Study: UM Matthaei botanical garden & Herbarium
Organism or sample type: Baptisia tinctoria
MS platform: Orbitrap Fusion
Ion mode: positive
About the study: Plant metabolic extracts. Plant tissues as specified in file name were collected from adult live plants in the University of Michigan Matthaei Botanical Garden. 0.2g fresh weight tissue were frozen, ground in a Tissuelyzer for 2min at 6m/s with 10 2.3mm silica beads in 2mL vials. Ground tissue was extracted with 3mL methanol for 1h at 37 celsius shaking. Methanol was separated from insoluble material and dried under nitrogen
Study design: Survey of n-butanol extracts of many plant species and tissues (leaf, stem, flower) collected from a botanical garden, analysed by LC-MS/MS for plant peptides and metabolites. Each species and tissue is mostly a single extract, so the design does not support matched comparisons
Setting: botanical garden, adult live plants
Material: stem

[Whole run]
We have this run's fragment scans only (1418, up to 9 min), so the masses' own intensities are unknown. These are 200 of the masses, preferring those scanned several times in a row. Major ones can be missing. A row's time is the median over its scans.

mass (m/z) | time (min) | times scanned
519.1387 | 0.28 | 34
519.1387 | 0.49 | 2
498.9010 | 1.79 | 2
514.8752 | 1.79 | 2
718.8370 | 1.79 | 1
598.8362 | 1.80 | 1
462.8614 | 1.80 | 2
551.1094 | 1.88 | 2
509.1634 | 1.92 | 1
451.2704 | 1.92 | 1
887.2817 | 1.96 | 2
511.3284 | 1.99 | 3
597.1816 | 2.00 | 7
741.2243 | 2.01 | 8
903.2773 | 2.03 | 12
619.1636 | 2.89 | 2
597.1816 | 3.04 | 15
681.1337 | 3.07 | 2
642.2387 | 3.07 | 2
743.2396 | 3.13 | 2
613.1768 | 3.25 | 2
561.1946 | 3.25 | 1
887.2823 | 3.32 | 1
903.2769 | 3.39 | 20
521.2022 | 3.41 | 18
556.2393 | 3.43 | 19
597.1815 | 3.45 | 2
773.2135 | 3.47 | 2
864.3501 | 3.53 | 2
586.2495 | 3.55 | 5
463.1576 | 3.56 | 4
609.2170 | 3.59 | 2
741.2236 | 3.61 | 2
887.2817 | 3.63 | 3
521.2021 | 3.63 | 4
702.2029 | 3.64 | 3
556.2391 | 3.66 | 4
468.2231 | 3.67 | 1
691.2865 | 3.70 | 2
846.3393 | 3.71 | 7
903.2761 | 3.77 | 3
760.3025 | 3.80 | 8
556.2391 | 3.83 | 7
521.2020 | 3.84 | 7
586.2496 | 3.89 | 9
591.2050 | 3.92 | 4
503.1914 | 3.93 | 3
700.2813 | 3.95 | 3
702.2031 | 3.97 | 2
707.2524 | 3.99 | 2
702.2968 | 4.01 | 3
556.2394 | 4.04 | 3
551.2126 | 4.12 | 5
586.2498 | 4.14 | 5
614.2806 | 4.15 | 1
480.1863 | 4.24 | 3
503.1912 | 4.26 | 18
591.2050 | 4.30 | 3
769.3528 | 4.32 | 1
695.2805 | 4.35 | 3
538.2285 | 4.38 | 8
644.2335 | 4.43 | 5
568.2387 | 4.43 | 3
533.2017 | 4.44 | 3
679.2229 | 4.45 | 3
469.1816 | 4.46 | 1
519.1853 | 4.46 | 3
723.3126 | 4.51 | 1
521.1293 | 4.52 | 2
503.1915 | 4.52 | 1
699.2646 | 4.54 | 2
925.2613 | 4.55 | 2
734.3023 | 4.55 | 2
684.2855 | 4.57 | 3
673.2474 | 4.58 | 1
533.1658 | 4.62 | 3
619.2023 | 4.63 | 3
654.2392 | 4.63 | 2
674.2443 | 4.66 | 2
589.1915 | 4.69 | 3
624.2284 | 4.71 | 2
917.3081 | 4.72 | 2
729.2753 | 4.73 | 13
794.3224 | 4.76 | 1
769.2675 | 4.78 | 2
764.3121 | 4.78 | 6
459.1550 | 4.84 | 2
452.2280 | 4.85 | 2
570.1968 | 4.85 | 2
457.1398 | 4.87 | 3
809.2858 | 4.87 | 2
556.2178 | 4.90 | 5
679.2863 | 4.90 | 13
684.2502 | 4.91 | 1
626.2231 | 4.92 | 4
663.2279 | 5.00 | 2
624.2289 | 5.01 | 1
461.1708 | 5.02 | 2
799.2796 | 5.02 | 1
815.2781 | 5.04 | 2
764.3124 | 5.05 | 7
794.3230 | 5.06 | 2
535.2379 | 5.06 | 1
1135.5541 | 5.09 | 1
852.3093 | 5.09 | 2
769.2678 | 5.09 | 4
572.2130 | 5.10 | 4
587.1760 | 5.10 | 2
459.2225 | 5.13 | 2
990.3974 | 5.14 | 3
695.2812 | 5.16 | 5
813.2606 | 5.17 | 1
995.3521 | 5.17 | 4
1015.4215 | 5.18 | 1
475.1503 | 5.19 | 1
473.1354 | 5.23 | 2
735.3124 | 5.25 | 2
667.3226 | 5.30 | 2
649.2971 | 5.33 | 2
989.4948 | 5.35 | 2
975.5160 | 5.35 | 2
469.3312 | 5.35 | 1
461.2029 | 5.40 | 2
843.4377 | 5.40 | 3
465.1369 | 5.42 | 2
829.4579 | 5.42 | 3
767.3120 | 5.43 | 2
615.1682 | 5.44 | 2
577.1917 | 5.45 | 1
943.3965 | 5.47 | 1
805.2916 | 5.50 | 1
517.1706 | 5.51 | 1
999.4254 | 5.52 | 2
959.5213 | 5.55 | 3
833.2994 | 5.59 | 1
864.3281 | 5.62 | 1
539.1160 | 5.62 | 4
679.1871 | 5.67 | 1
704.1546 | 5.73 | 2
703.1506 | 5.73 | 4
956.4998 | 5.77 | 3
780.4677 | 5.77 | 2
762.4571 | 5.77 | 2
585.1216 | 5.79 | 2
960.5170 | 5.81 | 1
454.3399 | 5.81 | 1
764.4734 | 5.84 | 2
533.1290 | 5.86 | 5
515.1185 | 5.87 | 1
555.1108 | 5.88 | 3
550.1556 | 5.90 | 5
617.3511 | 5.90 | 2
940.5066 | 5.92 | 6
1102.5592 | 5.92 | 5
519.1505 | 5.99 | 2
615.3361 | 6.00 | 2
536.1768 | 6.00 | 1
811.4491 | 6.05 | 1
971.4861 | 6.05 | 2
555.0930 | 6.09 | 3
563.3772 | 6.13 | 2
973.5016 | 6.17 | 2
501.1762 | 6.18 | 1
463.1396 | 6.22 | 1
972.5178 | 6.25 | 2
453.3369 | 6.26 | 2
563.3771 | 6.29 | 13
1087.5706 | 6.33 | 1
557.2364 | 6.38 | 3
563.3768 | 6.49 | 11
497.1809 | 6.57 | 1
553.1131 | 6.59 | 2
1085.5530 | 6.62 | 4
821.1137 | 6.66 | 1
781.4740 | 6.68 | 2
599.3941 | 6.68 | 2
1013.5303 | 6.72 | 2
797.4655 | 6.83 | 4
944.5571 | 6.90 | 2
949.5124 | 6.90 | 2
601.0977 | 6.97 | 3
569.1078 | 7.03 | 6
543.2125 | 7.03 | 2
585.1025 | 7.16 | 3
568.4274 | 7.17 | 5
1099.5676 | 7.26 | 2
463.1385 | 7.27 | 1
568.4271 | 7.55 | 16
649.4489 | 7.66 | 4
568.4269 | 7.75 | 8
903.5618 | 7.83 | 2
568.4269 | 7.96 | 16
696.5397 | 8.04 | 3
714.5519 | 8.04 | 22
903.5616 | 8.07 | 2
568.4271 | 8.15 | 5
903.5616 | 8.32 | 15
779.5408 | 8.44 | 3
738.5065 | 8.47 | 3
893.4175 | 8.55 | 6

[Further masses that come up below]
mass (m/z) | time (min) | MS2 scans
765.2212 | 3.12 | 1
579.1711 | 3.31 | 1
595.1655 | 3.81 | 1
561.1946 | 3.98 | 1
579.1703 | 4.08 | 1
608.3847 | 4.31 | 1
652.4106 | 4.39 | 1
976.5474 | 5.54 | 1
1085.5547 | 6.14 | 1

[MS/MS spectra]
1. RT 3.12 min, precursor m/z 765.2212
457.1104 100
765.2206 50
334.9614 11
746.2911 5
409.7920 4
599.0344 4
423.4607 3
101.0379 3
[M+Na]+ of C33H42O19; a weak lead is Troxerutin, CC1OC(OCC2OC(Oc3c(-c4ccc(OCCO)c(OCCO)c4)oc4cc(OCCO)cc(O)c4c3=O)C(O)C(O)C2O)C(O)C(O)C1O or something close to it. Estimated probability 0.61. Class: Flavonoids.
Assigned peaks: 765.2206 = C33H42NaO19+ (precursor); 457.1104 = C21H22NaO10+

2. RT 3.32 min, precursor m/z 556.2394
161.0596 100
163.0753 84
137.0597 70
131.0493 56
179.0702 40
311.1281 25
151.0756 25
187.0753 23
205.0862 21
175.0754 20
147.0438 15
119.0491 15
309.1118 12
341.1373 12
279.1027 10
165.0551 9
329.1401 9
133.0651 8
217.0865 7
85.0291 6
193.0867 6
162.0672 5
[M+NH4]+ of C26H34O12; a weak lead is COc1cc(C(OC2OC(CO)C(O)C(O)C2O)C(CO)Oc2ccc(C=CCO)cc2OC)ccc1O or something close to it. Estimated probability 0.53.
Assigned peaks: 217.0865 = C13H13O3+; 205.0862 = C12H13O3+; 193.0867 = C11H13O3+; 187.0753 = C12H11O2+; 179.0702 = C10H11O3+; 175.0754 = C11H11O2+; 165.0551 = C9H9O3+; 163.0753 = C10H11O2+; 161.0596 = C10H9O2+; 151.0756 = C9H11O2+; 147.0438 = C9H7O2+; 137.0597 = C8H9O2+; 133.0651 = C9H9O+; 131.0493 = C9H7O+; 119.0491 = C8H7O+; 85.0291 = C4H5O2+

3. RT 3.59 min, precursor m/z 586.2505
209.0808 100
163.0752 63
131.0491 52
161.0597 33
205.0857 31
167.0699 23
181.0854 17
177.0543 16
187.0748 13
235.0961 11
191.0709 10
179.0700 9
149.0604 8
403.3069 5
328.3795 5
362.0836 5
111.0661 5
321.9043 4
[M+NH4]+ of C27H36O13; a weak lead is COc1cc(C=CCO)ccc1OC(CO)C(OC1OC(CO)C(O)C(O)C1O)c1cc(OC)c(O)c(OC)c1 or something close to it. Estimated probability 0.52.
Assigned peaks: 235.0961 = C13H15O4+; 209.0808 = C11H13O4+; 205.0857 = C12H13O3+; 191.0709 = C11H11O3+; 187.0748 = C12H11O2+; 181.0854 = C10H13O3+; 179.0700 = C10H11O3+; 177.0543 = C10H9O3+; 167.0699 = C9H11O3+; 163.0752 = C10H11O2+; 161.0597 = C10H9O2+; 149.0604 = C9H9O2+; 131.0491 = C9H7O+
Chance of each structure for C27H36O13 [M+NH4]+: COc1cc(C=CCO)ccc1OC(CO)C(OC1OC(CO)C(O)C(O)C1O)c1cc(OC)c(O)c(OC)c1: 0.15; COc1cc(C=CCO)ccc1OC(CO)C(O)c1cc(OC)c(OC2OC(CO)C(O)C(O)C2O)c(OC)c1: 0.07; Guaiacylglycerol beta-sinapyl ether 7-O-glucoside, COc1cc(C(OC2OC(CO)C(O)C(O)C2O)C(CO)Oc2c(OC)cc(C=CCO)cc2OC)ccc1O: 0.04; Citrusin B, COc1cc(C(O)C(CO)Oc2c(OC)cc(C=CCO)cc2OC)ccc1OC1OC(CO)C(O)C(O)C1O: 0.03; none of these: 0.71

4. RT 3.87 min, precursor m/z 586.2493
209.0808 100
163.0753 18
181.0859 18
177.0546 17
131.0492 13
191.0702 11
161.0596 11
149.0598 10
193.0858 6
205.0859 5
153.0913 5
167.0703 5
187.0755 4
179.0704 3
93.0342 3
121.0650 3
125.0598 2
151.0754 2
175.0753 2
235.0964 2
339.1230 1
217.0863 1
[M+NH4]+ of C27H36O13; a weak lead is Citrusin B, COc1cc(C(O)C(CO)Oc2c(OC)cc(C=CCO)cc2OC)ccc1OC1OC(CO)C(O)C(O)C1O or something close to it. Estimated probability 0.52.
Assigned peaks: 209.0808 = C11H13O4+; 205.0859 = C12H13O3+; 193.0858 = C11H13O3+; 191.0702 = C11H11O3+; 181.0859 = C10H13O3+; 177.0546 = C10H9O3+; 167.0703 = C9H11O3+; 163.0753 = C10H11O2+; 161.0596 = C10H9O2+; 153.0913 = C9H13O2+; 149.0598 = C9H9O2+; 131.0492 = C9H7O+
Chance of each structure for C27H36O13 [M+NH4]+: Citrusin B, COc1cc(C(O)C(CO)Oc2c(OC)cc(C=CCO)cc2OC)ccc1OC1OC(CO)C(O)C(O)C1O: 0.24; COc1cc(C=CCO)ccc1OC(CO)C(OC1OC(CO)C(O)C(O)C1O)c1cc(OC)c(O)c(OC)c1: 0.16; Guaiacylglycerol beta-sinapyl ether 7-O-glucoside, COc1cc(C(OC2OC(CO)C(O)C(O)C2O)C(CO)Oc2c(OC)cc(C=CCO)cc2OC)ccc1O: 0.11; COc1cc(C(O)C(COC2OC(CO)C(O)C(O)C2O)Oc2c(OC)cc(C=CCO)cc2OC)ccc1O: 0.04; none of these: 0.45

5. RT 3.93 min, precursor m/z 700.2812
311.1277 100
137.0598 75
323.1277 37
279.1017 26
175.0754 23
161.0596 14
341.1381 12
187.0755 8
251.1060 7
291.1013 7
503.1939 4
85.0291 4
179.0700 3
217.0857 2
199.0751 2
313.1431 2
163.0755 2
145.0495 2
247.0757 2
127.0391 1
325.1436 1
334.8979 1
[M+NH4]+ of C32H42O16; a weak lead is COc1cc(C2Oc3c(OC)cc(C=CCOC4OC(CO)C(O)C(O)C4O)cc3C2CO)ccc1OC1OC(CO)C(O)C(O)C1O or something close to it. Estimated probability 0.53. Class: 2-arylbenzofuran flavonoids.
Assigned peaks: 341.1381 = C20H21O5+; 323.1277 = C20H19O4+; 311.1277 = C19H19O4+; 291.1013 = C19H15O3+; 279.1017 = C18H15O3+; 251.1060 = C17H15O2+; 187.0755 = C12H11O2+; 175.0754 = C11H11O2+; 161.0596 = C10H9O2+; 137.0598 = C8H9O2+

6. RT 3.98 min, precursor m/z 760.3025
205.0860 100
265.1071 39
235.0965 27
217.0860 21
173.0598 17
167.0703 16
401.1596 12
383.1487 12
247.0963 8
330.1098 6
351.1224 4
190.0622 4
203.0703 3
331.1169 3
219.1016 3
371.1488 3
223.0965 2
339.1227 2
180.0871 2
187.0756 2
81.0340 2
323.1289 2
[M+NH4]+ of Eleutheroside E (C34H46O18); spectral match. COc1cc(C2OCC3C(c4cc(OC)c(OC5OC(CO)C(O)C(O)C5O)c(OC)c4)OCC23)cc(OC)c1OC1OC(CO)C(O)C(O)C1O No standard was run, so an isomer is possible. Class: Lignans, neolignans and related compounds / Lignan glycosides.
Assigned peaks: 401.1596 = C22H25O7+; 383.1487 = C22H23O6+; 371.1488 = C21H23O6+; 351.1224 = C21H19O5+; 331.1169 = C18H19O6+; 323.1289 = C20H19O4+; 265.1071 = C14H17O5+; 247.0963 = C14H15O4+; 235.0965 = C13H15O4+; 219.1016 = C13H15O3+; 217.0860 = C13H13O3+; 205.0860 = C12H13O3+; 203.0703 = C12H11O3+; 173.0598 = C11H9O2+; 167.0703 = C9H11O3+

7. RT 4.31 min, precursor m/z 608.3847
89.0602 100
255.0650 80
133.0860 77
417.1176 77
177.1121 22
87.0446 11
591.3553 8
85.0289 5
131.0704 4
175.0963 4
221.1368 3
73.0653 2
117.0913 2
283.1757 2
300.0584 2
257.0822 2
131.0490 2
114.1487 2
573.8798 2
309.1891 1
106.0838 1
[M+NH4]+ of C26H54O14, probably HO-PEG13-OH, OCCOCCOCCOCCOCCOCCOCCOCCOCCOCCOCCOCCOCCO. Estimated probability 0.90. Class: Organooxygen compounds.
Assigned peaks: 255.0650 = C15H11O4+; 177.1121 = C8H17O4+ (*CCOCCOCCOCCO); 133.0860 = C6H13O3+ (*CCOCCOCCO); 131.0704 = C6H11O3+; 89.0602 = C4H9O2+ (*CCOCCO); 87.0446 = C4H7O2+; 85.0289 = C4H5O2+
Chance of each structure for C26H54O14 [M+NH4]+: HO-PEG13-OH, OCCOCCOCCOCCOCCOCCOCCOCCOCCOCCOCCOCCOCCO: 0.90; none of these: 0.10

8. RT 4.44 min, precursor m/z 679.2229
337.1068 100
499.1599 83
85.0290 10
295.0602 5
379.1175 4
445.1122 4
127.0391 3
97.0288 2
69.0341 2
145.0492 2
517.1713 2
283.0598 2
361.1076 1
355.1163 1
[M+H]+ of C32H38O16; a weak lead is Luteone 4',7-O-diglucoside, CC(C)=CCc1c(OC2OC(CO)C(O)C(O)C2O)cc2occ(-c3ccc(OC4OC(CO)C(O)C(O)C4O)cc3O)c(=O)c2c1O or something close to it. Estimated probability 0.58. Class: Isoflavonoids.
Assigned peaks: 499.1599 = C26H27O10+ loss of C6H12O6; 337.1068 = C20H17O5+; 295.0602 = C17H11O5+; 85.0290 = C4H5O2+

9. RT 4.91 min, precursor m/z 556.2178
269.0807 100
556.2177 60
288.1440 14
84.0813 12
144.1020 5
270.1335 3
[M+H]+ of C29H33NO10; a weak lead is COc1ccc(-c2coc3cc(OC4OC(COC(=O)CC5CCNCC5)C(O)C(O)C4O)ccc3c2=O)cc1 or something close to it. Estimated probability 0.55. Class: Isoflavonoids.
Assigned peaks: 556.2177 = C29H34NO10+ (precursor); 288.1440 = C13H22NO6+; 269.0807 = C16H13O4+; 144.1020 = C7H14NO2+; 84.0813 = C5H10N+

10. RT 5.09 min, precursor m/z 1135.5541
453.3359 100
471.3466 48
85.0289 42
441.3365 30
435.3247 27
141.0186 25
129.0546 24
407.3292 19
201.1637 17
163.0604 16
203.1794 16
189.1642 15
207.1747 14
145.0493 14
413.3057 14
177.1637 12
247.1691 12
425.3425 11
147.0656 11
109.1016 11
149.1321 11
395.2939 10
[M+H]+ of C54H86O25; a weak lead is CC1OC(OC2C(O)C(CO)OC(OC3C(O)C(OC4C(O)CC5(C)C(CCC6(C)C5CC=C5C7CC(C)(C)CCC7(C(=O)OC7OC(CO)C(O)C(O)C7O)CCC56C)C4(C)CO)OC(C(=O)O)C3O)C2O)C(O)C(O)C1O or something close to it. Estimated probability 0.52.
Assigned peaks: 471.3466 = C30H47O4+; 453.3359 = C30H45O3+; 441.3365 = C29H45O3+; 435.3247 = C30H43O2+; 425.3425 = C29H45O2+; 413.3057 = C27H41O3+; 395.2939 = C27H39O2+; 247.1691 = C16H23O2+; 207.1747 = C14H23O+; 203.1794 = C15H23+; 201.1637 = C15H21+; 189.1642 = C14H21+; 177.1637 = C13H21+; 163.0604 = C6H11O5+; 149.1321 = C11H17+; 147.0656 = C6H11O4+; 145.0493 = C6H9O4+; 141.0186 = C6H5O4+; 129.0546 = C6H9O3+; 109.1016 = C8H13+; 85.0289 = C4H5O2+

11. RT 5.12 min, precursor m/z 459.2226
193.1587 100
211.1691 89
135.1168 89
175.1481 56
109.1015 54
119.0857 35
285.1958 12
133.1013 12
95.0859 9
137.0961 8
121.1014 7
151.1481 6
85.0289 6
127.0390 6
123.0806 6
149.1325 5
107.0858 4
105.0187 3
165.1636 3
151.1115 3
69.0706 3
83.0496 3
[M+H]+ of C22H34O10; a weak lead is CC1=CC(=O)CC(C)(C)C1CCC(C)OC1OC(COC(=O)CC(=O)O)C(O)C(O)C1O or something close to it. Estimated probability 0.70. Class: Fatty Acyls.
Assigned peaks: 211.1691 = C13H23O2+; 193.1587 = C13H21O+; 175.1481 = C13H19+; 151.1481 = C11H19+; 149.1325 = C11H17+; 137.0961 = C9H13O+; 135.1168 = C10H15+; 133.1013 = C10H13+; 127.0390 = C6H7O3+; 123.0806 = C8H11O+; 121.1014 = C9H13+; 119.0857 = C9H11+; 109.1015 = C8H13+; 107.0858 = C8H11+; 95.0859 = C7H11+; 85.0289 = C4H5O2+

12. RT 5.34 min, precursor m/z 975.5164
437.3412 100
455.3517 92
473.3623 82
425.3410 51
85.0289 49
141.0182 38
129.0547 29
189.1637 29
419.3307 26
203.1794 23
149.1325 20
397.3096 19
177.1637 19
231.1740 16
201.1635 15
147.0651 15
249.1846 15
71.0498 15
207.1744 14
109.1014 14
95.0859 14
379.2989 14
[M+H]+ of C48H78O20; a weak lead is CC1OC(OC2C(OC3C(OC4CCC5(C)C(CCC6(C)C5CC=C5C7CC(C)(CO)C(O)C(O)C7(C)CCC56C)C4(C)CO)OC(C(=O)O)C(O)C3O)OC(CO)C(O)C2O)C(O)C(O)C1O or something close to it. Estimated probability 0.52. Class: Prenol lipids.
Assigned peaks: 473.3623 = C30H49O4+; 455.3517 = C30H47O3+; 437.3412 = C30H45O2+; 425.3410 = C29H45O2+; 419.3307 = C30H43O+; 397.3096 = C27H41O2+; 379.2989 = C27H39O+; 249.1846 = C16H25O2+; 231.1740 = C16H23O+; 207.1744 = C14H23O+; 203.1794 = C15H23+; 201.1635 = C15H21+; 189.1637 = C14H21+; 177.1637 = C13H21+; 149.1325 = C11H17+; 147.0651 = C6H11O4+; 141.0182 = C6H5O4+; 129.0547 = C6H9O3+; 109.1014 = C8H13+; 95.0859 = C7H11+; 85.0289 = C4H5O2+; 71.0498 = C4H7O+

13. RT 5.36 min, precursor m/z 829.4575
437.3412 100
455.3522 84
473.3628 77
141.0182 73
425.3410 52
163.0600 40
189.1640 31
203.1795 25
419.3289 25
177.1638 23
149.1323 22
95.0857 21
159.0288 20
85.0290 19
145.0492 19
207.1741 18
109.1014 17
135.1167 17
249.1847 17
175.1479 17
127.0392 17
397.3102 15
[M+H]+ of C42H68O16; a weak lead is CC1(CO)CC2C3=CCC4C5(C)CCC(OC6OC(C(=O)O)C(O)C(O)C6OC6OC(CO)C(O)C(O)C6O)C(C)(CO)C5CCC4(C)C3(C)CCC2(C)C(O)C1O or something close to it. Estimated probability 0.51.
Assigned peaks: 473.3628 = C30H49O4+; 455.3522 = C30H47O3+; 437.3412 = C30H45O2+; 425.3410 = C29H45O2+; 397.3102 = C27H41O2+; 249.1847 = C16H25O2+; 207.1741 = C14H23O+; 203.1795 = C15H23+; 189.1640 = C14H21+; 177.1638 = C13H21+; 175.1479 = C13H19+; 163.0600 = C6H11O5+; 159.0288 = C6H7O5+; 149.1323 = C11H17+; 145.0492 = C6H9O4+; 141.0182 = C6H5O4+; 135.1167 = C10H15+; 127.0392 = C6H7O3+; 109.1014 = C8H13+; 95.0857 = C7H11+; 85.0290 = C4H5O2+

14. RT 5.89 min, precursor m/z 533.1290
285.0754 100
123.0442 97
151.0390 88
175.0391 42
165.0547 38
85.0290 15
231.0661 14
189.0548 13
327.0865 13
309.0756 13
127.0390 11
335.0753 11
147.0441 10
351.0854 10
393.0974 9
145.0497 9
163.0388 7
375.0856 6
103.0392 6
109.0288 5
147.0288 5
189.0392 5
C25H24O13, seen as [M+H]+. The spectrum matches Maackiain-3-O-glucosyl-6''-O-malonate, O=C(O)CC(=O)OCC1OC(Oc2ccc3c(c2)OCC2c4cc5c(cc4OC32)OCO5)C(O)C(O)C1O (MSI level 2). Isomers are not excluded. Belongs to Phenylpropanoids and polyketides / Isoflavonoids.
Assigned peaks: 393.0974 = C22H17O7+ loss of C3H8O6; 351.0854 = C20H15O6+ loss of C5H10O7; 335.0753 = C16H15O8+ loss of C9H10O5; 327.0865 = C18H15O6+; 309.0756 = C18H13O5+; 285.0754 = C16H13O5+; 189.0548 = C11H9O3+; 189.0392 = C7H9O6+; 175.0391 = C10H7O3+; 165.0547 = C9H9O3+; 163.0388 = C9H7O3+; 151.0390 = C8H7O3+; 147.0441 = C9H7O2+; 145.0497 = C6H9O4+; 127.0390 = C6H7O3+; 123.0442 = C7H7O2+; 85.0290 = C4H5O2+

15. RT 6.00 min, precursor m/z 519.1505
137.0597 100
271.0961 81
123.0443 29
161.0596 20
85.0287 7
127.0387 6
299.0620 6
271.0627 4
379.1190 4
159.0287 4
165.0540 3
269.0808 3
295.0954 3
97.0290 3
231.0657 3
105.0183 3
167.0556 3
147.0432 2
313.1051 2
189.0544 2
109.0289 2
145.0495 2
[M+H]+ of C25H26O12; a weak lead is 6'-Malonyl-3-Glu Medicarpin (NMR), COc1ccc2c(c1)OC1c3ccc(OC4OC(COC(=O)CC(=O)O)C(O)C(O)C4O)cc3OCC21 or something close to it. Estimated probability 0.61. Class: Isoflavonoids.
Assigned peaks: 299.0620 = C9H15O11+; 271.0961 = C16H15O4+; 161.0596 = C10H9O2+; 137.0597 = C8H9O2+; 127.0387 = C6H7O3+; 123.0443 = C7H7O2+; 85.0287 = C4H5O2+

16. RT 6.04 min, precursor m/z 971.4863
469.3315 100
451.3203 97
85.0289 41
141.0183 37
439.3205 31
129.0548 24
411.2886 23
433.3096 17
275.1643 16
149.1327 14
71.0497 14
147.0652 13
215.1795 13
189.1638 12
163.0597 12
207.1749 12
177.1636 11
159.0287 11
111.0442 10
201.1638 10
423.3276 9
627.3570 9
[M+H]+ of C48H74O20; a weak lead is CC1OC(OC2C(OC3C(OC4CCC5(C)C(CCC6(C)C5CC=C5C7CC(C)(C(=O)O)CC(=O)C7(C)CCC56C)C4(C)CO)OC(C(=O)O)C(O)C3O)OC(CO)C(O)C2O)C(O)C(O)C1O or something close to it. Estimated probability 0.51.
Assigned peaks: 627.3570 = C29H55O14+; 469.3315 = C30H45O4+; 451.3203 = C30H43O3+; 439.3205 = C29H43O3+; 433.3096 = C30H41O2+; 411.2886 = C27H39O3+; 275.1643 = C17H23O3+; 215.1795 = C16H23+; 207.1749 = C14H23O+; 201.1638 = C15H21+; 189.1638 = C14H21+; 177.1636 = C13H21+; 163.0597 = C6H11O5+; 159.0287 = C6H7O5+; 149.1327 = C11H17+; 147.0652 = C6H11O4+; 141.0183 = C6H5O4+; 129.0548 = C6H9O3+; 111.0442 = C6H7O2+; 85.0289 = C4H5O2+; 71.0497 = C4H7O+

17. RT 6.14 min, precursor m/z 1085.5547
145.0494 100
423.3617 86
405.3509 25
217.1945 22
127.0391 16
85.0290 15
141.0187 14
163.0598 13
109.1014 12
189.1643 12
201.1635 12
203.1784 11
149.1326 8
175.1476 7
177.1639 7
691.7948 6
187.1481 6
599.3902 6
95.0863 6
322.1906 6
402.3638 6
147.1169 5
[M+H]+ of C54H84O22; a weak lead is CC1=C(O)C(=O)CC(OC2CC(C)(C)CC3C4=CCC5C6(C)CCC(OC7OC(C(=O)O)C(O)C(O)C7OC7OC(CO)C(O)C(O)C7OC7OC(CO)C(O)C(O)C7O)C(C)(CO)C6CCC5(C)C4(C)CCC23C)O1 or something close to it. Estimated probability 0.50.
Assigned peaks: 423.3617 = C30H47O+; 405.3509 = C30H45+; 217.1945 = C16H25+; 201.1635 = C15H21+; 189.1643 = C14H21+; 187.1481 = C14H19+; 177.1639 = C13H21+; 175.1476 = C13H19+; 163.0598 = C6H11O5+; 149.1326 = C11H17+; 147.1169 = C11H15+; 145.0494 = C6H9O4+; 141.0187 = C6H5O4+; 127.0391 = C6H7O3+; 109.1014 = C8H13+; 95.0863 = C7H11+; 85.0290 = C4H5O2+

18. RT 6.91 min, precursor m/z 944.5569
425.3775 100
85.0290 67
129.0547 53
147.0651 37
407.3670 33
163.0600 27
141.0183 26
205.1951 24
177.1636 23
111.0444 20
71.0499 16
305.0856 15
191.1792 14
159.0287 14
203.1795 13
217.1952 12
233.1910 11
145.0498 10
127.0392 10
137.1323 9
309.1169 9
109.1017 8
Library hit: CC1OC(OC2C(OC3C(OC4CCC5(C)C(CCC6(C)C5CC=C5C7CC(C)(C)CC(O)C7(C)CCC56C)C4(C)C)OC(C(=O)O)C(O)C3O)OC(CO)C(O)C2O)C(O)C(O)C1O; C48H78O17; [M+NH4]+. Stereochemistry is not determined. Belongs to Prenol lipids.
Assigned peaks: 425.3775 = C30H49O+; 407.3670 = C30H47+; 233.1910 = C16H25O+; 217.1952 = C16H25+; 205.1951 = C15H25+; 203.1795 = C15H23+; 191.1792 = C14H23+; 177.1636 = C13H21+; 163.0600 = C6H11O5+; 159.0287 = C6H7O5+; 147.0651 = C6H11O4+; 145.0498 = C6H9O4+; 141.0183 = C6H5O4+; 129.0547 = C6H9O3+; 127.0392 = C6H7O3+; 111.0444 = C6H7O2+; 109.1017 = C8H13+; 85.0290 = C4H5O2+; 71.0499 = C4H7O+

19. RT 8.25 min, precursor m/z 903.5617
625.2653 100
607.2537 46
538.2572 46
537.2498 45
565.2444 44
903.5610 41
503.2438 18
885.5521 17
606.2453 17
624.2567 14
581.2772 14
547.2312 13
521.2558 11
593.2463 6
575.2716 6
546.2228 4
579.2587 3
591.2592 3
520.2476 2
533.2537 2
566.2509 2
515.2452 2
[M+H]+ of C55H74N4O7; a weak lead is C=Cc1c(C)c2cc3nc(c4c5nc(cc6[nH]c(cc1[nH]2)c(C)c6CC)C(C)=C5C(=O)OC4(O)C(=O)OC)C(CCC(=O)OCC=C(C)CCCC(C)CCCC(C)CCCC(C)C)C3C or something close to it. Estimated probability 0.63. Class: Tetrapyrroles and derivatives.
Assigned peaks: 903.5610 = C55H75N4O7+ (precursor); 885.5521 = C55H73N4O6+ loss of H2O; 625.2653 = C35H37N4O7+; 624.2567 = C35H36N4O7+•; 607.2537 = C35H35N4O6+; 581.2772 = C34H37N4O5+; 565.2444 = C33H33N4O5+; 547.2312 = C30H33N3O7+•; 546.2228 = C30H32N3O7+; 537.2498 = C32H33N4O4+; 521.2558 = C32H33N4O3+

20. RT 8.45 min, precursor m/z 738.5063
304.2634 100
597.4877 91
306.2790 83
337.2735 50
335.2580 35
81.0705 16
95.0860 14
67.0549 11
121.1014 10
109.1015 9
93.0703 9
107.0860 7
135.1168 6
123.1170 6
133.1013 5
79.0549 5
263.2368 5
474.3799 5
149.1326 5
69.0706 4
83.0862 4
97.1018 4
[M+H]+ of PE 36:5, C41H72NO8P (rule-based lipid annotation).
Assigned peaks: 597.4877 = C39H65O4+ loss of C2H8NO4P; 337.2735 = C21H37O3+; 335.2580 = C21H35O3+; 306.2790 = C20H36NO+; 304.2634 = C20H34NO+; 263.2368 = C18H31O+; 149.1326 = C11H17+; 135.1168 = C10H15+; 133.1013 = C10H13+; 123.1170 = C9H15+; 121.1014 = C9H13+; 109.1015 = C8H13+; 107.0860 = C8H11+; 95.0860 = C7H11+; 93.0703 = C7H9+; 83.0862 = C6H11+; 81.0705 = C6H9+; 79.0549 = C6H7+; 69.0706 = C5H9+; 67.0549 = C5H7+

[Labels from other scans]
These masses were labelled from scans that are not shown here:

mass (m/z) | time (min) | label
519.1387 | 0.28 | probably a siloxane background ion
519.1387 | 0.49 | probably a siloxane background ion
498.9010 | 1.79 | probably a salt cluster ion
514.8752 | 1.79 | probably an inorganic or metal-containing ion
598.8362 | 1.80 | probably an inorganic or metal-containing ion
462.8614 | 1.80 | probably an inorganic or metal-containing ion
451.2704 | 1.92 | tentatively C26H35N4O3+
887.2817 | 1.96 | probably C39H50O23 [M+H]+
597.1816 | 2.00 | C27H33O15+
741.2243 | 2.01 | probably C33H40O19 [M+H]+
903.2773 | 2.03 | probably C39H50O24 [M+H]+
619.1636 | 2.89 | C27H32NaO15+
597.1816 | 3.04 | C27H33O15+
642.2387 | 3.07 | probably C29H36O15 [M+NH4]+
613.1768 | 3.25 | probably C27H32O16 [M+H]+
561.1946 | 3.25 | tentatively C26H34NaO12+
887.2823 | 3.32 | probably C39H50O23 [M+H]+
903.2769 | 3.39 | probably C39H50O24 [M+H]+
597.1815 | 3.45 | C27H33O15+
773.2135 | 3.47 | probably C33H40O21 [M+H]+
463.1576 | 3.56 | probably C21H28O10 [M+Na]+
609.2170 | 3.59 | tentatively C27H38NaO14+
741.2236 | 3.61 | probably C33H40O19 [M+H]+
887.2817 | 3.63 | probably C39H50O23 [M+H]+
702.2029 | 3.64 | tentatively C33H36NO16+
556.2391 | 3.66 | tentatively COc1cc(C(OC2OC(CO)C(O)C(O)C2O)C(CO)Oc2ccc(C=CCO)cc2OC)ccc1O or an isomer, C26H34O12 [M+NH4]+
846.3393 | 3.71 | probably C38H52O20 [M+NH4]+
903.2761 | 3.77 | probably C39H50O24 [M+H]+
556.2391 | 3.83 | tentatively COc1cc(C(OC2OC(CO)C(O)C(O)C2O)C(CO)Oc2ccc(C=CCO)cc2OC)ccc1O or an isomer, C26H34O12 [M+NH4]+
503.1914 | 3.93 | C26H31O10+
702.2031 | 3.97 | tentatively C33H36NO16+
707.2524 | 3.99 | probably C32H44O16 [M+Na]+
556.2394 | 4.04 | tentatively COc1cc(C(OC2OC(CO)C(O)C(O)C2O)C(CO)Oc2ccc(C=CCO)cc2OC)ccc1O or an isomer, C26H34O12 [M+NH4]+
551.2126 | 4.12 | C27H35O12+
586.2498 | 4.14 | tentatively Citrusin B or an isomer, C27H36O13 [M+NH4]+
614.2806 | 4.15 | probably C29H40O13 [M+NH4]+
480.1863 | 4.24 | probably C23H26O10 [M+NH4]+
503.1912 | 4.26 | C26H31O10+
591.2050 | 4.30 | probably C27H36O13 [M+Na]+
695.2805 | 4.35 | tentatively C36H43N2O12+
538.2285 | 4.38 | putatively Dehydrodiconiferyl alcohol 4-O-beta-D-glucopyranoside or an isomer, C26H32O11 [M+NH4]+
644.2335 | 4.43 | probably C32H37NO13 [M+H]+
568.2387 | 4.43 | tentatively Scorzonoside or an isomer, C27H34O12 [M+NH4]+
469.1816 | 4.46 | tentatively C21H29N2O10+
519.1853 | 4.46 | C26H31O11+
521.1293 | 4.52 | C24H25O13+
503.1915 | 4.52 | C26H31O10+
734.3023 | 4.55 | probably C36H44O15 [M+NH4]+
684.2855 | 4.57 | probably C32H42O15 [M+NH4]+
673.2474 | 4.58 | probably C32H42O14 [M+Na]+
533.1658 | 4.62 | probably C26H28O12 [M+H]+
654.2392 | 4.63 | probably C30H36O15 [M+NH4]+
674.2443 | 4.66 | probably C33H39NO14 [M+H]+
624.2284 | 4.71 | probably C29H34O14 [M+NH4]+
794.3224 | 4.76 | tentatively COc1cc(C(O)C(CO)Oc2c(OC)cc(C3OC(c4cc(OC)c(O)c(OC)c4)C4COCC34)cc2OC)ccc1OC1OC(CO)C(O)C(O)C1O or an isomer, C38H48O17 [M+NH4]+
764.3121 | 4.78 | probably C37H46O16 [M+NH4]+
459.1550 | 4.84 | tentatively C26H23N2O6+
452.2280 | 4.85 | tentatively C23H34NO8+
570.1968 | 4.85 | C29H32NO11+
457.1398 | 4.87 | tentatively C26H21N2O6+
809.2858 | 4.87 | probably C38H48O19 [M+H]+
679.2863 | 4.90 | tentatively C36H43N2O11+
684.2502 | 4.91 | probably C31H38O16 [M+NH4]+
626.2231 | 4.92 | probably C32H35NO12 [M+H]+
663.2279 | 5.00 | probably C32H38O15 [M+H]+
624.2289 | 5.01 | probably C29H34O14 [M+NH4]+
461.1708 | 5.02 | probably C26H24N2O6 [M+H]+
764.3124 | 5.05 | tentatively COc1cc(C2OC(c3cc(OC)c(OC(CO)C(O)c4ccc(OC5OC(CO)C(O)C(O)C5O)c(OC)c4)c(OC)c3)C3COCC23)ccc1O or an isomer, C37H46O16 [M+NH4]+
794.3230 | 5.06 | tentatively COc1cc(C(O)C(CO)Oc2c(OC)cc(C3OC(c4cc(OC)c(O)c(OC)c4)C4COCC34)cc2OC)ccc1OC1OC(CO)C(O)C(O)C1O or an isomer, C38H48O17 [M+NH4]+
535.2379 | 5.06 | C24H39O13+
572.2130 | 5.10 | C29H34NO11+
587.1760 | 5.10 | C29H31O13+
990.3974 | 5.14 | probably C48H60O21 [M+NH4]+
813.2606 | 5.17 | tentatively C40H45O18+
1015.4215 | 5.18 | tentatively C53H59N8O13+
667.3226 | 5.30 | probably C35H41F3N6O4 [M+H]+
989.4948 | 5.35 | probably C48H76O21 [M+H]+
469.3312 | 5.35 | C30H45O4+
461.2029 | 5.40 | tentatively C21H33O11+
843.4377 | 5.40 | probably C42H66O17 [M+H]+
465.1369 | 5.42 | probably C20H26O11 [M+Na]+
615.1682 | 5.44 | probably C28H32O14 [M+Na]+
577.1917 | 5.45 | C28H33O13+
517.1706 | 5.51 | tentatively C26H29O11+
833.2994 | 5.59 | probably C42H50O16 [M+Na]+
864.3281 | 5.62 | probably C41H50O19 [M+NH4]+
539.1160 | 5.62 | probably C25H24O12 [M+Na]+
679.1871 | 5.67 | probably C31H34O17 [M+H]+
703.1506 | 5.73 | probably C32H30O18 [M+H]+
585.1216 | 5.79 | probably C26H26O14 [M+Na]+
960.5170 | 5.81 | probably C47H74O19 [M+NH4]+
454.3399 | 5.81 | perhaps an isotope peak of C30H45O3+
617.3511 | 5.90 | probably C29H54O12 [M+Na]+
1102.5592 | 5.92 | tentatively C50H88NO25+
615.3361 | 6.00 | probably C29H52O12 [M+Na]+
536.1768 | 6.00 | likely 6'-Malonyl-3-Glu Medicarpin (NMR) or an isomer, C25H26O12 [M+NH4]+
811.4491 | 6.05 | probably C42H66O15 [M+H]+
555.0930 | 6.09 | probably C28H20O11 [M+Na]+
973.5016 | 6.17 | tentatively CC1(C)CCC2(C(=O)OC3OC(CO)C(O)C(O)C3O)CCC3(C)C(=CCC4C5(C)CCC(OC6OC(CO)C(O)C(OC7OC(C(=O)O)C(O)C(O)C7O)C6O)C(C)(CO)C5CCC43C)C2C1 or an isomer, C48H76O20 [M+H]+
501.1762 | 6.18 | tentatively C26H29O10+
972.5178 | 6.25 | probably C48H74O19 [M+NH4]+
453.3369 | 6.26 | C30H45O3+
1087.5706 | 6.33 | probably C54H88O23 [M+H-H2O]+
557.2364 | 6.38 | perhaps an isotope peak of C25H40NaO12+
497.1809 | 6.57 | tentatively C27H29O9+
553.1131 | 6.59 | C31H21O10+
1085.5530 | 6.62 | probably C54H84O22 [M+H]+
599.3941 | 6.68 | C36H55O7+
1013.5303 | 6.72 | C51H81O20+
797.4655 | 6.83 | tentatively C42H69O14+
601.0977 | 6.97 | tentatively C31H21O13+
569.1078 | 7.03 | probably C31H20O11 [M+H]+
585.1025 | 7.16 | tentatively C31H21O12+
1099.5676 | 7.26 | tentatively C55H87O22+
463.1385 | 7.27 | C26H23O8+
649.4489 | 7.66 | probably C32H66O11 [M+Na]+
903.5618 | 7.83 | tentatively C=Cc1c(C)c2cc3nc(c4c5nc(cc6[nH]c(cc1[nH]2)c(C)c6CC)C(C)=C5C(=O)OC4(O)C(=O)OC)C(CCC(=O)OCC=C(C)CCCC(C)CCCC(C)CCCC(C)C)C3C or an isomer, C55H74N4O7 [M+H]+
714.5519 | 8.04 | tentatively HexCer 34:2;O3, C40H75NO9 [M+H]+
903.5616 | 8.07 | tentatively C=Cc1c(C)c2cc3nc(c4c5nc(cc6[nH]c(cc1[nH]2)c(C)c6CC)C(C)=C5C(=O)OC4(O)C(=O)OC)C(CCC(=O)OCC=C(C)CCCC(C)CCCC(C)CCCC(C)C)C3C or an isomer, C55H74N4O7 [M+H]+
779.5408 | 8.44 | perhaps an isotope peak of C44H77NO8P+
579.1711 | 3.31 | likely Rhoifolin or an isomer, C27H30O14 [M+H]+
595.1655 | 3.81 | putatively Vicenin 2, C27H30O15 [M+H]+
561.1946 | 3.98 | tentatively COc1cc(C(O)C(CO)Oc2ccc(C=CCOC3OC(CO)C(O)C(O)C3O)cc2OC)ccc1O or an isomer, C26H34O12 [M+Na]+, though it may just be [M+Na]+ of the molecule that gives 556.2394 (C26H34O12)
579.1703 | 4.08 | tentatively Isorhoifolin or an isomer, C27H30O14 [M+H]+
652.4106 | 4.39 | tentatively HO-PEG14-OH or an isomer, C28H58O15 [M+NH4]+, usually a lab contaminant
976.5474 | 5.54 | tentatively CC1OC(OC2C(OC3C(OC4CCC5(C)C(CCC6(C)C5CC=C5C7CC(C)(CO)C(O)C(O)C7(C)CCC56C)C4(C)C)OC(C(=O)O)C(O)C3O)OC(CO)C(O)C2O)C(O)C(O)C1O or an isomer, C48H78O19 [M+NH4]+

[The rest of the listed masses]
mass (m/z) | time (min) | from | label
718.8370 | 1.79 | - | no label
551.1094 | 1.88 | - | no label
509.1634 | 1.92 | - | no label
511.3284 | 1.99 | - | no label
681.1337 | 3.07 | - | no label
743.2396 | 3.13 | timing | probably [M+H]+ of the molecule that gives 765.2212 (tentatively Troxerutin or an isomer)
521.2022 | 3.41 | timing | probably [M+H-H2O]+ of the molecule that gives 556.2393 (C26H34O12)
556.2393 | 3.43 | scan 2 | tentatively COc1cc(C(OC2OC(CO)C(O)C(O)C2O)C(CO)Oc2ccc(C=CCO)cc2OC)ccc1O or an isomer, C26H34O12 [M+NH4]+
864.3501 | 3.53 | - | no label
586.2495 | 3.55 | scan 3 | tentatively COc1cc(C=CCO)ccc1OC(CO)C(OC1OC(CO)C(O)C(O)C1O)c1cc(OC)c(O)c(OC)c1 or an isomer, C27H36O13 [M+NH4]+
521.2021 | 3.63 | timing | probably [M+H-H2O]+ of the molecule that gives 556.2391 (C26H34O12)
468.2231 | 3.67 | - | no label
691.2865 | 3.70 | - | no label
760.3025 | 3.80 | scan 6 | putatively Eleutheroside E or an isomer, C34H46O18 [M+NH4]+
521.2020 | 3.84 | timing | probably [M+H-H2O]+ of the molecule that gives 556.2391 (C26H34O12)
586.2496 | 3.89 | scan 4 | tentatively Citrusin B or an isomer, C27H36O13 [M+NH4]+
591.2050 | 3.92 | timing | probably [M+Na]+ of the molecule that gives 586.2496 (tentatively Citrusin B or an isomer)
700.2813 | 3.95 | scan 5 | tentatively COc1cc(C2Oc3c(OC)cc(C=CCOC4OC(CO)C(O)C(O)C4O)cc3C2CO)ccc1OC1OC(CO)C(O)C(O)C1O or an isomer, C32H42O16 [M+NH4]+
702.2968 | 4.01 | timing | probably [M+NH4]+ of the molecule that gives 707.2524 (C32H44O16)
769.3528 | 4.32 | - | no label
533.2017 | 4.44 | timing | probably [M+H-H2O]+ of the molecule that gives 568.2387 (tentatively Scorzonoside or an isomer)
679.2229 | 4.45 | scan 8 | tentatively Luteone 4',7-O-diglucoside or an isomer, C32H38O16 [M+H]+
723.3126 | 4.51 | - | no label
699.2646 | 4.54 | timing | probably [M+H-H2O]+ of the molecule that gives 734.3023 (C36H44O15)
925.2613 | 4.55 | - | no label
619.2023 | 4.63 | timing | probably [M+H-H2O]+ of the molecule that gives 654.2392 (C30H36O15)
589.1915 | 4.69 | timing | probably [M+H-H2O]+ of the molecule that gives 624.2284 (C29H34O14)
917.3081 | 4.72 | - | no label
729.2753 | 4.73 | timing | probably [M+H-H2O]+ of the molecule that gives 764.3121 (C37H46O16)
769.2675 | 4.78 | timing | probably [M+Na]+ of the molecule that gives 764.3121 (C37H46O16)
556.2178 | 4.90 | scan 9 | tentatively COc1ccc(-c2coc3cc(OC4OC(COC(=O)CC5CCNCC5)C(O)C(O)C4O)ccc3c2=O)cc1 or an isomer, C29H33NO10 [M+H]+
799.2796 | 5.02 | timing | probably [M+Na]+ of the molecule that gives 794.3230 (C38H48O17)
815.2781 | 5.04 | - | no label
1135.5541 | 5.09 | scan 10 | tentatively CC1OC(OC2C(O)C(CO)OC(OC3C(O)C(OC4C(O)CC5(C)C(CCC6(C)C5CC=C5C7CC(C)(C)CCC7(C(=O)OC7OC(CO)C(O)C(O)C7O)CCC56C)C4(C)CO)OC(C(=O)O)C3O)C2O)C(O)C(O)C1O or an isomer, C54H86O25 [M+H]+
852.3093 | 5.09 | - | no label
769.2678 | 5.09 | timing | probably [M+Na]+ of the molecule that gives 764.3124 (C37H46O16)
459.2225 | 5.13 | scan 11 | tentatively CC1=CC(=O)CC(C)(C)C1CCC(C)OC1OC(COC(=O)CC(=O)O)C(O)C(O)C1O or an isomer, C22H34O10 [M+H]+
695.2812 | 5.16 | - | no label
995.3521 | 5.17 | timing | probably [M+Na]+ of the molecule that gives 990.3974 (C48H60O21)
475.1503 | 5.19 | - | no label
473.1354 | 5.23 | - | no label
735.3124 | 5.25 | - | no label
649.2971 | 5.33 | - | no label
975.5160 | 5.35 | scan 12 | tentatively CC1OC(OC2C(OC3C(OC4CCC5(C)C(CCC6(C)C5CC=C5C7CC(C)(CO)C(O)C(O)C7(C)CCC56C)C4(C)CO)OC(C(=O)O)C(O)C3O)OC(CO)C(O)C2O)C(O)C(O)C1O or an isomer, C48H78O20 [M+H]+
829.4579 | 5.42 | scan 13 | tentatively CC1(CO)CC2C3=CCC4C5(C)CCC(OC6OC(C(=O)O)C(O)C(O)C6OC6OC(CO)C(O)C(O)C6O)C(C)(CO)C5CCC4(C)C3(C)CCC2(C)C(O)C1O or an isomer, C42H68O16 [M+H]+
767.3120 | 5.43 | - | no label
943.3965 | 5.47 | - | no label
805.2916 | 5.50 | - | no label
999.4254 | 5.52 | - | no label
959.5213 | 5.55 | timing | probably [M+H]+ of the molecule that gives 976.5474 (C48H78O19)
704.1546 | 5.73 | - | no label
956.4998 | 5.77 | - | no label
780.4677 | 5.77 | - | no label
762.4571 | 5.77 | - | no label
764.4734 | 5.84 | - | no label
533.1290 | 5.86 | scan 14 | putatively Maackiain-3-O-glucosyl-6''-O-malonate or an isomer, C25H24O13 [M+H]+
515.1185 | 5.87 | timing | probably [M+H-H2O]+ of the molecule that gives 533.1290 (putatively Maackiain-3-O-glucosyl-6''-O-malonate or an isomer)
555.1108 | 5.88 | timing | probably [M+Na]+ of the molecule that gives 533.1290 (putatively Maackiain-3-O-glucosyl-6''-O-malonate or an isomer)
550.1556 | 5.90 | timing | probably [M+NH4]+ of the molecule that gives 533.1290 (putatively Maackiain-3-O-glucosyl-6''-O-malonate or an isomer)
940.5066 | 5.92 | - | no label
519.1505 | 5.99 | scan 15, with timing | probably [M+H]+ of the molecule that gives 536.1768 (likely 6'-Malonyl-3-Glu Medicarpin (NMR) or an isomer)
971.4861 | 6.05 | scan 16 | tentatively CC1OC(OC2C(OC3C(OC4CCC5(C)C(CCC6(C)C5CC=C5C7CC(C)(C(=O)O)CC(=O)C7(C)CCC56C)C4(C)CO)OC(C(=O)O)C(O)C3O)OC(CO)C(O)C2O)C(O)C(O)C1O or an isomer, C48H74O20 [M+H]+
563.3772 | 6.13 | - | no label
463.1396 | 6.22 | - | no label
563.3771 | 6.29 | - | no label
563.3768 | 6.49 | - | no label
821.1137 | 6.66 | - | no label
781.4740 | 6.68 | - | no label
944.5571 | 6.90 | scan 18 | putatively CC1OC(OC2C(OC3C(OC4CCC5(C)C(CCC6(C)C5CC=C5C7CC(C)(C)CC(O)C7(C)CCC56C)C4(C)C)OC(C(=O)O)C(O)C3O)OC(CO)C(O)C2O)C(O)C(O)C1O or an isomer, C48H78O17 [M+NH4]+
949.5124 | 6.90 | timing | probably [M+Na]+ of the molecule that gives 944.5571 (C48H78O17)
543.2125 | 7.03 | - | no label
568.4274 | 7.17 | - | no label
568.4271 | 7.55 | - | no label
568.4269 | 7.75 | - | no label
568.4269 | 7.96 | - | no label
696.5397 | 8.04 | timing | probably [M+H-H2O]+ of the molecule that gives 714.5519 (tentatively HexCer 34:2;O3)
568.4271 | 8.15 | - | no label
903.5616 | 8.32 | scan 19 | tentatively C=Cc1c(C)c2cc3nc(c4c5nc(cc6[nH]c(cc1[nH]2)c(C)c6CC)C(C)=C5C(=O)OC4(O)C(=O)OC)C(CCC(=O)OCC=C(C)CCCC(C)CCCC(C)CCCC(C)C)C3C or an isomer, C55H74N4O7 [M+H]+
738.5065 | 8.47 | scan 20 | PE 36:5, C41H72NO8P [M+H]+
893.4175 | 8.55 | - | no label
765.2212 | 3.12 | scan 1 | tentatively Troxerutin or an isomer, C33H42O19 [M+Na]+
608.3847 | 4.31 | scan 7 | likely HO-PEG13-OH, C26H54O14 [M+NH4]+, usually a lab contaminant
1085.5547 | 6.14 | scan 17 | tentatively CC1=C(O)C(=O)CC(OC2CC(C)(C)CC3C4=CCC5C6(C)CCC(OC7OC(C(=O)O)C(O)C(O)C7OC7OC(CO)C(O)C(O)C7OC7OC(CO)C(O)C(O)C7O)C(C)(CO)C6CCC5(C)C4(C)CCC23C)O1 or an isomer, C54H84O22 [M+H]+

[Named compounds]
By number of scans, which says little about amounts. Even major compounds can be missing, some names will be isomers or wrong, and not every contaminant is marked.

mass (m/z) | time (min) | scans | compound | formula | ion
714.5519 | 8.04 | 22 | tentatively HexCer 34:2;O3 | C40H75NO9 | [M+H]+
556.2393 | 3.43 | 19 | tentatively COc1cc(C(OC2OC(CO)C(O)C(O)C2O)C(CO)Oc2ccc(C=CCO)cc2OC)ccc1O or an isomer | C26H34O12 | [M+NH4]+
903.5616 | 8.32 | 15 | tentatively C=Cc1c(C)c2cc3nc(c4c5nc(cc6[nH]c(cc1[nH]2)c(C)c6CC)C(C)=C5C(=O)OC4(O)C(=O)OC)C(CCC(=O)OCC=C(C)CCCC(C)CCCC(C)CCCC(C)C)C3C or an isomer | C55H74N4O7 | [M+H]+
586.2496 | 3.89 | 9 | tentatively Citrusin B or an isomer | C27H36O13 | [M+NH4]+
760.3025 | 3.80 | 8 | putatively Eleutheroside E or an isomer | C34H46O18 | [M+NH4]+
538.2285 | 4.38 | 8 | putatively Dehydrodiconiferyl alcohol 4-O-beta-D-glucopyranoside or an isomer | C26H32O11 | [M+NH4]+
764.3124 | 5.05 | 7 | tentatively COc1cc(C2OC(c3cc(OC)c(OC(CO)C(O)c4ccc(OC5OC(CO)C(O)C(O)C5O)c(OC)c4)c(OC)c3)C3COCC23)ccc1O or an isomer | C37H46O16 | [M+NH4]+
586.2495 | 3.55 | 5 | tentatively COc1cc(C=CCO)ccc1OC(CO)C(OC1OC(CO)C(O)C(O)C1O)c1cc(OC)c(O)c(OC)c1 or an isomer | C27H36O13 | [M+NH4]+
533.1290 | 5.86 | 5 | putatively Maackiain-3-O-glucosyl-6''-O-malonate or an isomer | C25H24O13 | [M+H]+
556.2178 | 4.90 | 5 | tentatively COc1ccc(-c2coc3cc(OC4OC(COC(=O)CC5CCNCC5)C(O)C(O)C4O)ccc3c2=O)cc1 or an isomer | C29H33NO10 | [M+H]+
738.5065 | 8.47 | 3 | PE 36:5 | C41H72NO8P | [M+H]+
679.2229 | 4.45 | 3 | tentatively Luteone 4',7-O-diglucoside or an isomer | C32H38O16 | [M+H]+
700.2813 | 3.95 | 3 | tentatively COc1cc(C2Oc3c(OC)cc(C=CCOC4OC(CO)C(O)C(O)C4O)cc3C2CO)ccc1OC1OC(CO)C(O)C(O)C1O or an isomer | C32H42O16 | [M+NH4]+
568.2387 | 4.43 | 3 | tentatively Scorzonoside or an isomer | C27H34O12 | [M+NH4]+
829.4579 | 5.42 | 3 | tentatively CC1(CO)CC2C3=CCC4C5(C)CCC(OC6OC(C(=O)O)C(O)C(O)C6OC6OC(CO)C(O)C(O)C6O)C(C)(CO)C5CCC4(C)C3(C)CCC2(C)C(O)C1O or an isomer | C42H68O16 | [M+H]+
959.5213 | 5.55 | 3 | tentatively CC1OC(OC2C(OC3C(OC4CCC5(C)C(CCC6(C)C5CC=C5C7CC(C)(CO)C(O)C(O)C7(C)CCC56C)C4(C)C)OC(C(=O)O)C(O)C3O)OC(CO)C(O)C2O)C(O)C(O)C1O or an isomer | C48H78O19 | probably [M+H]+
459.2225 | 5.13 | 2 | tentatively CC1=CC(=O)CC(C)(C)C1CCC(C)OC1OC(COC(=O)CC(=O)O)C(O)C(O)C1O or an isomer | C22H34O10 | [M+H]+
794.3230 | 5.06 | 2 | tentatively COc1cc(C(O)C(CO)Oc2c(OC)cc(C3OC(c4cc(OC)c(O)c(OC)c4)C4COCC34)cc2OC)ccc1OC1OC(CO)C(O)C(O)C1O or an isomer | C38H48O17 | [M+NH4]+
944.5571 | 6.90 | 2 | putatively CC1OC(OC2C(OC3C(OC4CCC5(C)C(CCC6(C)C5CC=C5C7CC(C)(C)CC(O)C7(C)CCC56C)C4(C)C)OC(C(=O)O)C(O)C3O)OC(CO)C(O)C2O)C(O)C(O)C1O or an isomer | C48H78O17 | [M+NH4]+
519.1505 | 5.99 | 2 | likely 6'-Malonyl-3-Glu Medicarpin (NMR) or an isomer | C25H26O12 | probably [M+H]+
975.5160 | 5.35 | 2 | tentatively CC1OC(OC2C(OC3C(OC4CCC5(C)C(CCC6(C)C5CC=C5C7CC(C)(CO)C(O)C(O)C7(C)CCC56C)C4(C)CO)OC(C(=O)O)C(O)C3O)OC(CO)C(O)C2O)C(O)C(O)C1O or an isomer | C48H78O20 | [M+H]+
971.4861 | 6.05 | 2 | tentatively CC1OC(OC2C(OC3C(OC4CCC5(C)C(CCC6(C)C5CC=C5C7CC(C)(C(=O)O)CC(=O)C7(C)CCC56C)C4(C)CO)OC(C(=O)O)C(O)C3O)OC(CO)C(O)C2O)C(O)C(O)C1O or an isomer | C48H74O20 | [M+H]+
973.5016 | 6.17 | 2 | tentatively CC1(C)CCC2(C(=O)OC3OC(CO)C(O)C(O)C3O)CCC3(C)C(=CCC4C5(C)CCC(OC6OC(CO)C(O)C(OC7OC(C(=O)O)C(O)C(O)C7O)C6O)C(C)(CO)C5CCC43C)C2C1 or an isomer | C48H76O20 | [M+H]+
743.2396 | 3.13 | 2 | tentatively Troxerutin or an isomer | C33H42O19 | probably [M+H]+
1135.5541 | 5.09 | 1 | tentatively CC1OC(OC2C(O)C(CO)OC(OC3C(O)C(OC4C(O)CC5(C)C(CCC6(C)C5CC=C5C7CC(C)(C)CCC7(C(=O)OC7OC(CO)C(O)C(O)C7O)CCC56C)C4(C)CO)OC(C(=O)O)C3O)C2O)C(O)C(O)C1O or an isomer | C54H86O25 | [M+H]+
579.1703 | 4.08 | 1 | tentatively Isorhoifolin or an isomer | C27H30O14 | [M+H]+
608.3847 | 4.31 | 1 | likely HO-PEG13-OH, usually a lab contaminant | C26H54O14 | [M+NH4]+
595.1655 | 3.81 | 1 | putatively Vicenin 2 | C27H30O15 | [M+H]+
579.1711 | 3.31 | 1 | likely Rhoifolin or an isomer | C27H30O14 | [M+H]+
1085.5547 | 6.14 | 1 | tentatively CC1=C(O)C(=O)CC(OC2CC(C)(C)CC3C4=CCC5C6(C)CCC(OC7OC(C(=O)O)C(O)C(O)C7OC7OC(CO)C(O)C(O)C7OC7OC(CO)C(O)C(O)C7O)C(C)(CO)C6CCC5(C)C4(C)CCC23C)O1 or an isomer | C54H84O22 | [M+H]+
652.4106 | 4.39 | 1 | tentatively HO-PEG14-OH or an isomer, usually a lab contaminant | C28H58O15 | [M+NH4]+